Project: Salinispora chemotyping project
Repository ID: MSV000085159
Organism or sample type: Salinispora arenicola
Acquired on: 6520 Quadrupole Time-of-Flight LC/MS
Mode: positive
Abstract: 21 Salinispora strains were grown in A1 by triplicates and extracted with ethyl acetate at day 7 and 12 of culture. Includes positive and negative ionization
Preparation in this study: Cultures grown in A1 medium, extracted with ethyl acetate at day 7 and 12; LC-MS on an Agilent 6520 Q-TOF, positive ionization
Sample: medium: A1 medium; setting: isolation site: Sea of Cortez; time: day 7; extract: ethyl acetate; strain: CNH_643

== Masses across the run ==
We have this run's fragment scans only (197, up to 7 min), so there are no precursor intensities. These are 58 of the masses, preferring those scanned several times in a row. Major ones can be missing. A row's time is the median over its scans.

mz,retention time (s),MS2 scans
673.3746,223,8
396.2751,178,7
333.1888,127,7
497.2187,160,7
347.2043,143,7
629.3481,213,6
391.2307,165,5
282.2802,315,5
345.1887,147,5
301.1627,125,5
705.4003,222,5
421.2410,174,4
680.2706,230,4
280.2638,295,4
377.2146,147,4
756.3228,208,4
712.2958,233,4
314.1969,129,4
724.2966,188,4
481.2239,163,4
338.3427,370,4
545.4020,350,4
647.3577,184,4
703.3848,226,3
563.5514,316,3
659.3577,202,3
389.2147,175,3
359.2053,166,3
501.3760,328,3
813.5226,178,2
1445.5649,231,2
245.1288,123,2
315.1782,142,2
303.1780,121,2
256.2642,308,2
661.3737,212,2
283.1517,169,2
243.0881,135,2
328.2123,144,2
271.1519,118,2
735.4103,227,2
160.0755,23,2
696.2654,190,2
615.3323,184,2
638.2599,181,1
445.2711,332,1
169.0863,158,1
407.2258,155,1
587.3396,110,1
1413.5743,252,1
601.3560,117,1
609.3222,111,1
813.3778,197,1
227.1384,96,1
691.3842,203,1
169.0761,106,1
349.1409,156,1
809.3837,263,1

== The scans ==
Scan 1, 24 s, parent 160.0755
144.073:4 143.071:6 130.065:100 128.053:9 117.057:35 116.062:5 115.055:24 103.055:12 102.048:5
Ion C10H10NO+, likely [M+H]+ of C10H9NO; structure open. (p = 0.99).
Peak formulas, by exact mass:
- 130.065: C9H8N+ loss of CH2O
- 117.057: C8H7N+•
- 115.055: C9H7+ loss of CH3NO
- 103.055: C8H7+ loss of C2H3NO

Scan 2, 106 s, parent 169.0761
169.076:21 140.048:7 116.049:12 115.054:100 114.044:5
Tentatively Norharman, c1ccc2c(c1)[nH]c1cnccc12 (C11H8N2, [M+H]+). (p = 0.54). Likely class: Indoles and derivatives. A better scan would help confirm this.
Possible structures for C11H8N2 [M+H]+ (probability):
- Norharman, c1ccc2c(c1)[nH]c1cnccc12: 54%
- 5-Carboline, c1ccc2c(c1)[nH]c1ccncc12: 4%
- something else: 42%
Peak formulas, by exact mass:
- 169.076: C11H9N2+ (precursor)
- 116.049: C8H6N+ loss of C3H3N
- 115.054: C9H7+ loss of C2H2N2

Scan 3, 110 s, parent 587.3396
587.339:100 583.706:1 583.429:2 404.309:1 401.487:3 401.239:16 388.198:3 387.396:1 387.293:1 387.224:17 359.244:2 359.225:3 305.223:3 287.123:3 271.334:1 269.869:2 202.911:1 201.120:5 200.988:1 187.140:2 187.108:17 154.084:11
desmethylenylnocardamine, O=C1CCC(=O)N(O)CCCCCNC(=O)CCC(=O)N(O)CCCCNC(=O)CCC(=O)N(O)CCCCCN1; C26H46N6O9, [M+H]+. No standard was run. (p = 0.98). Likely class: Macrolactams.
Possible structures for C26H46N6O9 [M+H]+ (probability):
- desmethylenylnocardamine, O=C1CCC(=O)N(O)CCCCCNC(=O)CCC(=O)N(O)CCCCNC(=O)CCC(=O)N(O)CCCCCN1: 98%
- something else: 2%
Peak formulas, by exact mass:
- 587.339: C26H47N6O9+ (precursor)
- 404.309: C20H42N3O5+
- 401.239: C18H33N4O6+
- 388.198: C18H30NO8+
- 387.293: C19H39N4O4+
- 387.224: C17H31N4O6+
- 359.225: C11H31N6O7+
- 305.223: C18H29N2O2+
- 200.988: C4HN4O6+
- 187.108: C8H15N2O3+
- 154.084: C6H10N4O+•

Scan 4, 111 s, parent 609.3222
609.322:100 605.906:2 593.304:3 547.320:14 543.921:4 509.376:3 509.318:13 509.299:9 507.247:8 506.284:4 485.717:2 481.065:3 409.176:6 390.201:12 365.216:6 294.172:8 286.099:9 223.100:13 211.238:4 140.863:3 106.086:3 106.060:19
Comes out with scan 3, and together they fit one molecule, C26H46N6O9, as [M+H]+ there and [M+Na]+ here. Likely desmethylenylnocardamine, O=C1CCC(=O)N(O)CCCCCNC(=O)CCC(=O)N(O)CCCCNC(=O)CCC(=O)N(O)CCCCCN1 (C26H46N6O9, [M+Na]+). (p = 0.83).
Possible structures for C26H46N6O9 [M+Na]+ (probability):
- desmethylenylnocardamine, O=C1CCC(=O)N(O)CCCCCNC(=O)CCC(=O)N(O)CCCCNC(=O)CCC(=O)N(O)CCCCCN1: 83%
- something else: 17%
Peak formulas, by exact mass:
- 609.322: C26H46N6NaO9+ (precursor)
- 593.304: C26H44N5NaO9+•
- 547.320: C25H44N6NaO6+ loss of CH2O3
- 509.299: C25H41N4O7+
- 507.247: C24H35N4O8+
- 409.176: C23H25N2O5+
- 294.172: C17H20N5+
- 223.100: C15H13NO+•
- 106.086: C4H12NO2+

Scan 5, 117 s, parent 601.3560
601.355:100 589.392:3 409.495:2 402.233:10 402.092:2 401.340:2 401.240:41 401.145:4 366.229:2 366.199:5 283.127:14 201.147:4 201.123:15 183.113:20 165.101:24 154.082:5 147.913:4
Formula C27H48N6O9, ion [M+H]+. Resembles deferrioxamine E (O=C1CCC(=O)N(O)CCCCCNC(=O)CCC(=O)N(O)CCCCCNC(=O)CCC(=O)N(O)CCCCCN1) but not peak for peak; possibly an isomer. Compound class: Phenylpropanoids and polyketides / Macrolactams.
Peak formulas, by exact mass:
- 601.355: C27H49N6O9+ (precursor)
- 401.240: C18H33N4O6+
- 283.127: C13H19N2O5+
- 201.123: C9H17N2O3+
- 183.113: C9H15N2O2+
- 165.101: C9H13N2O+
- 154.082: C3H12N3O4+

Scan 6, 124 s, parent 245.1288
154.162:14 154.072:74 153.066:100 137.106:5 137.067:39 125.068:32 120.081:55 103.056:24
Likely cyclo(L-Phe-D-Pro), O=C1NC(Cc2ccccc2)C(=O)N2CCCC12 or a close isomer (C14H16N2O2, [M+H]+). (p = 0.85).
Peak formulas, by exact mass:
- 154.072: C7H10N2O2+•
- 153.066: C7H9N2O2+ loss of C7H8
- 137.106: C8H13N2+
- 120.081: C8H10N+

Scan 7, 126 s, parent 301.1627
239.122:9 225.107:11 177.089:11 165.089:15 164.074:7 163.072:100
Ion C11H21N6O4+, likely [M+H]+ of C11H20N6O4; structure open. (p = 0.93).
Possible structures (probability):
- COCNc1nc(N(CO)COC)nc(N(CO)COC)n1 as [M+H-H2O]+: 18%
- COCNc1nc(NC(C)=O)nc(N(COC)COC)n1 as [M+H]+: 7%
- COCN(CO)c1nc(NCO)nc(N(COC)COC)n1 as [M+H-H2O]+: 6%
- COCNc1nc(N(C)COC)nc(N(C=O)COC)n1 as [M+H]+: 4%
- something else: 65%
Peak formulas, by exact mass:
- 225.107: C8H13N6O2+ loss of C3H8O2
- 177.089: C9H11N3O+•

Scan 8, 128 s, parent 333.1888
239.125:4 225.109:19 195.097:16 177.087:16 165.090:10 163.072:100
Ion C12H25N6O5+, likely [M+H]+ of C12H24N6O5; structure open. (p = 0.97).
Possible structures for C12H24N6O5 [M+H]+ (probability):
- COCN(COC)c1nc(NCO)nc(N(COC)COC)n1: 47%
- COCNc1nc(N(CO)COC)nc(N(COC)COC)n1: 30%
- something else: 23%
Peak formulas, by exact mass:
- 239.125: C9H15N6O2+
- 225.109: C10H15N3O3+•
- 195.097: C6H15N2O5+
- 163.072: C6H7N6+

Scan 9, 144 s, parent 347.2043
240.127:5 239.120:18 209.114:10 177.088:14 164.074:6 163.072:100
Tentatively COCNc1nc(N(COC)COC)nc(N(COC)COC)n1 (C13H26N6O5, [M+H]+). (p = 0.69). Likely class: Triazines.
Possible structures for C13H26N6O5 [M+H]+ (probability):
- COCNc1nc(N(COC)COC)nc(N(COC)COC)n1: 69%
- something else: 31%
Peak formulas, by exact mass:
- 209.114: C7H17N2O5+
- 177.088: C7H9N6+
- 163.072: C6H7N6+

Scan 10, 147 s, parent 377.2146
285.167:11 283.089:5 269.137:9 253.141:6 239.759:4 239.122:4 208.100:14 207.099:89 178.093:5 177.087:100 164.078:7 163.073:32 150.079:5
C14H28N6O6, [M+H]+: O(C)CN(CO)c1nc(N(COC)COC)nc(N(COC)COC)n1 or an isomer (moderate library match).
Peak formulas, by exact mass:
- 207.099: C8H11N6O+
- 163.073: C6H7N6+

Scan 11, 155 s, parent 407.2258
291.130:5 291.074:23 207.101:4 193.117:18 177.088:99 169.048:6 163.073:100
Ion C15H31N6O7+, likely [M+H]+ of C15H30N6O7; structure open. A better scan would help confirm this. (p = 0.70).
Possible structures for C15H30N6O7 [M+H]+ (probability):
- COCOCN(COC)c1nc(N(CO)COC)nc(N(COC)COC)n1: 31%
- something else: 69%
Peak formulas, by exact mass:
- 291.130: C10H19N4O6+
- 193.117: C7H17N2O4+
- 177.088: C7H9N6+
- 163.073: C6H7N6+

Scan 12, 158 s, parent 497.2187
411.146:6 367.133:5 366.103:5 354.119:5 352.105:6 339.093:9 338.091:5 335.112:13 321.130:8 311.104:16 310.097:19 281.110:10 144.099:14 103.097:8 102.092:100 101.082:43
Ion C29H29N4O4+, likely [M+H]+ of C29H28N4O4; structure open. (p = 0.82). Likely class: Indoles and derivatives.
Possible structures for C29H28N4O4 [M+H]+ (probability):
- 4'-N-methyl-5'-hydroxystaurosporine, COC1C(N(C)C)C(O)C2OC1(C)n1c3ccccc3c3c4c(c5c6ccccc6n2c5c31)C(=O)NC4: 19%
- COC1C(N(C)C)CC2OC1(C)n1c3ccccc3c3c4c(c5c6ccccc6n2c5c31)C(=O)NC4O (in silico): 11%
- COC1C(N(C)C)CC2OC1(C)n1c3ccccc3c3c4c(c5c6cc(O)ccc6n2c5c31)C(=O)NC4: 5%
- something else: 65%
Peak formulas, by exact mass:
- 367.133: C25H19O3+
- 352.105: C22H14N3O2+
- 338.091: C21H12N3O2+
- 335.112: C18H15N4O3+
- 310.097: C20H12N3O+
- 102.092: C5H12NO+

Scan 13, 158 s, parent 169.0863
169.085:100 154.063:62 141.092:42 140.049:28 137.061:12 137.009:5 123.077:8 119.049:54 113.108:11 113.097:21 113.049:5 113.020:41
Ion C9H13O3+, likely [M+H]+ of C9H12O3; structure open. (p = 0.97).
Peak formulas, by exact mass:
- 169.085: C9H13O3+ (precursor)
- 154.063: C8H10O3+•
- 137.061: C8H9O2+ loss of CH4O
- 119.049: C8H7O+
- 113.097: C7H13O+ loss of C2O2

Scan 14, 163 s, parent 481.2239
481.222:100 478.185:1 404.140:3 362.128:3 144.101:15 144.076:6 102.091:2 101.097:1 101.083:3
Ion C29H29N4O3+, likely [M+H]+ of C29H28N4O3; structure open. (p = 0.78). Likely class: Indoles and derivatives.
Possible structures for C29H28N4O3 [M+H]+ (probability):
- N,N-Dimethylstaurosporine, COC1C(N(C)C)CC2OC1(C)n1c3ccccc3c3c4c(c5c6ccccc6n2c5c31)C(=O)NC4: 52%
- something else: 48%
Peak formulas, by exact mass:
- 481.222: C29H29N4O3+ (precursor)
- 404.140: C26H18N3O2+
- 362.128: C24H16N3O+
- 144.101: C7H14NO2+
- 144.076: C5H10N3O2+
- 102.091: C5H12NO+
- 101.097: C6H13O+

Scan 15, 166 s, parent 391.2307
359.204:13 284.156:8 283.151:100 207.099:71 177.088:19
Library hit: Hexa(methoxymethyl)melamine; C15H30N6O6; [M+H]+; COCN(COC)c1nc(N(COC)COC)nc(N(COC)COC)n1.
Peak formulas, by exact mass:
- 359.204: C14H27N6O5+ loss of CH4O
- 283.151: C13H21N3O4+•
- 207.099: C8H11N6O+

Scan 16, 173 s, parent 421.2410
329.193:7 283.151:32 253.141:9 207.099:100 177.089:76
Likely COCOCN(COC)c1nc(N(COC)COC)nc(N(COC)COC)n1 (C16H32N6O7, [M+H]+). (p = 0.76). Likely class: Organonitrogen compounds.
Possible structures for C16H32N6O7 [M+H]+ (probability):
- COCOCN(COC)c1nc(N(COC)COC)nc(N(COC)COC)n1: 76%
- something else: 24%
Peak formulas, by exact mass:
- 329.193: C13H25N6O4+ loss of C3H8O3
- 283.151: C10H23N2O7+
- 177.089: C7H9N6+

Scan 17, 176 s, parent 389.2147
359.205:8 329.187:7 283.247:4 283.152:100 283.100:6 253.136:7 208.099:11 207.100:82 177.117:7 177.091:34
Ion C15H29N6O6+, likely [M+H]+ of C15H28N6O6; structure open. (p = 0.75).
Possible structures for C15H28N6O6 [M+H]+ (probability):
- COCN(COC)c1nc(N(COC)COC)nc(N2COC(C)OC2)n1: 9%
- COCN(CC=O)c1nc(N(COC)COC)nc(N(COC)COC)n1: 6%
- something else: 85%
Peak formulas, by exact mass:
- 359.205: C14H27N6O5+ loss of CH2O
- 283.152: C11H19N6O3+
- 177.091: C11H13O2+

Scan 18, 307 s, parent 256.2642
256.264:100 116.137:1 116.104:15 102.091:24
Ion C16H34NO+, likely [M+H]+ of C16H33NO; structure open. (p = 0.76).
Possible structures for C16H33NO [M+H]+ (probability):
- N-undecylpentanamide, CCCCCCCCCCCNC(=O)CCCC: 28%
- N-(9-methyldecyl)pentanamide, CCCCC(=O)NCCCCCCCCC(C)C: 16%
- N,N-dimethyltetradecanamide, CCCCCCCCCCCCCC(=O)N(C)C: 14%
- Palmitamide, CCCCCCCCCCCCCCCC(N)=O: 6%
- N-methylpentadecanamide, CCCCCCCCCCCCCCC(=O)NC: 5%
- something else: 31%
Peak formulas, by exact mass:
- 256.264: C16H34NO+ (precursor)
- 102.091: C5H12NO+

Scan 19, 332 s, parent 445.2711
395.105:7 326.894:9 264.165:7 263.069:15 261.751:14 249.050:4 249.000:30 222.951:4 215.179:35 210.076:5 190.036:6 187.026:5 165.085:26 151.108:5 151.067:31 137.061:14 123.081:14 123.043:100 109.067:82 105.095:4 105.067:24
Ion C23H42O6P+, likely [M+H]+ of C23H41O6P; structure open. A better scan would help confirm this. (p = 0.71).
Possible structures for C23H41O6P [M+H]+ (probability):
- Salinipostin C, CCCCCCCCCCCCCOP1(=O)OCC2COC(=O)C2=C(CCCC)O1: 21%
- Salinipostin E, CCCCCCCCCCCCCOP1(=O)OCC2COC(=O)C2=C(CC(C)C)O1: 17%
- something else: 62%
Peak formulas, by exact mass:
- 263.069: C10H16O6P+
- 249.050: C9H14O6P+
- 215.179: C16H23+
- 123.081: C8H11O+
- 123.043: C7H7O2+

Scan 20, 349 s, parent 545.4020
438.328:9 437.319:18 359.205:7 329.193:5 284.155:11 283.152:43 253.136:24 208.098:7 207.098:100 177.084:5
Ion C26H53N6O6+, likely [M+H]+ of C26H52N6O6; structure open. (p = 0.79).
Possible structures for C26H52N6O6 [M+H]+ (probability):
- CCCCCCCCCCCCOCN(COC)c1nc(N(COC)COC)nc(N(COC)COC)n1 (in silico): 22%
- something else: 78%
Peak formulas, by exact mass:
- 438.328: C19H44N5O6+
- 359.205: C14H27N6O5+
- 329.193: C13H25N6O4+
- 208.098: C11H14NO3+

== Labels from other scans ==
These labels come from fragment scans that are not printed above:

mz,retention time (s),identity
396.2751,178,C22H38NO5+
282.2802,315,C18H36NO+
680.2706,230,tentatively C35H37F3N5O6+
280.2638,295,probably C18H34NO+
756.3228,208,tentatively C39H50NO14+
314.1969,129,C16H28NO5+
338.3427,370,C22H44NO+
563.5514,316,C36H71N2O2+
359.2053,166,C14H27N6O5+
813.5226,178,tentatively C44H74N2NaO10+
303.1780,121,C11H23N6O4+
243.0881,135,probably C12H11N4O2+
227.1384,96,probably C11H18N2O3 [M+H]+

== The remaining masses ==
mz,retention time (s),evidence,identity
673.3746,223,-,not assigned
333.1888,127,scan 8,probably C12H24N6O5 [M+H]+
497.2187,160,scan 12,probably C29H28N4O4 [M+H]+
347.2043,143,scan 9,"tentatively COCNc1nc(N(COC)COC)nc(N(COC)COC)n1, C13H26N6O5 [M+H]+, usually a lab contaminant"
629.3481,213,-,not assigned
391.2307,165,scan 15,"putatively Hexa(methoxymethyl)melamine, C15H30N6O6 [M+H]+, usually a lab contaminant"
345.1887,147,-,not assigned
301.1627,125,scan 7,probably C11H20N6O4 [M+H]+
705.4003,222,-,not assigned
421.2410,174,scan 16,"likely COCOCN(COC)c1nc(N(COC)COC)nc(N(COC)COC)n1, C16H32N6O7 [M+H]+, usually a lab contaminant"
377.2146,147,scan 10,"tentatively COCN(CO)c1nc(N(COC)COC)nc(N(COC)COC)n1 or an isomer, C14H28N6O6 [M+H]+, usually a lab contaminant"
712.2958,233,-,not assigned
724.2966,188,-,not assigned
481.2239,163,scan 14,probably C29H28N4O3 [M+H]+
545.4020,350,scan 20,probably C26H52N6O6 [M+H]+
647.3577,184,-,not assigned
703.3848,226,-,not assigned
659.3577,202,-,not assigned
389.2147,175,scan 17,probably C15H28N6O6 [M+H]+
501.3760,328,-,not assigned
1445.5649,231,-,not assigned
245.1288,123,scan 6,"likely cyclo(L-Phe-D-Pro) or an isomer, C14H16N2O2 [M+H]+"
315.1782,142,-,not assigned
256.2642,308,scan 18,probably C16H33NO [M+H]+
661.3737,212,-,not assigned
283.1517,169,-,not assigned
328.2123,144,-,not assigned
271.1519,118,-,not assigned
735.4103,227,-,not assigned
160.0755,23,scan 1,probably C10H9NO [M+H]+
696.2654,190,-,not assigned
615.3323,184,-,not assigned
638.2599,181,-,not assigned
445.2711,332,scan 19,probably C23H41O6P [M+H]+
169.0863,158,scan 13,probably C9H12O3 [M+H]+
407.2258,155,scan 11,probably C15H30N6O7 [M+H]+
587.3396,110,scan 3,"desmethylenylnocardamine, C26H46N6O9 [M+H]+"
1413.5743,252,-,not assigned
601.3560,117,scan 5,"tentatively deferrioxamine E or an isomer, C27H48N6O9 [M+H]+"
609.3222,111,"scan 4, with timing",probably [M+Na]+ of the molecule that gives 587.3396 (desmethylenylnocardamine)
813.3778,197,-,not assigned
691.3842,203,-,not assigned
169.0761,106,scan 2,"tentatively Norharman, C11H8N2 [M+H]+"
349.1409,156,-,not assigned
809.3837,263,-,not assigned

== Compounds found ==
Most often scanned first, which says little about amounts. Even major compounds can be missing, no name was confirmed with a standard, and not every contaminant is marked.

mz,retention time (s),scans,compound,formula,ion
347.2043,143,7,"tentatively COCNc1nc(N(COC)COC)nc(N(COC)COC)n1, usually a lab contaminant",C13H26N6O5,[M+H]+
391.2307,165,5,"putatively Hexa(methoxymethyl)melamine, usually a lab contaminant",C15H30N6O6,[M+H]+
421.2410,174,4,"likely COCOCN(COC)c1nc(N(COC)COC)nc(N(COC)COC)n1, usually a lab contaminant",C16H32N6O7,[M+H]+
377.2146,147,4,"tentatively COCN(CO)c1nc(N(COC)COC)nc(N(COC)COC)n1 or an isomer, usually a lab contaminant",C14H28N6O6,[M+H]+
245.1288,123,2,likely cyclo(L-Phe-D-Pro) or an isomer,C14H16N2O2,[M+H]+
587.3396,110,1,desmethylenylnocardamine,C26H46N6O9,[M+H]+
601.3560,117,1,tentatively deferrioxamine E or an isomer,C27H48N6O9,[M+H]+
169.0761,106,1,tentatively Norharman,C11H8N2,[M+H]+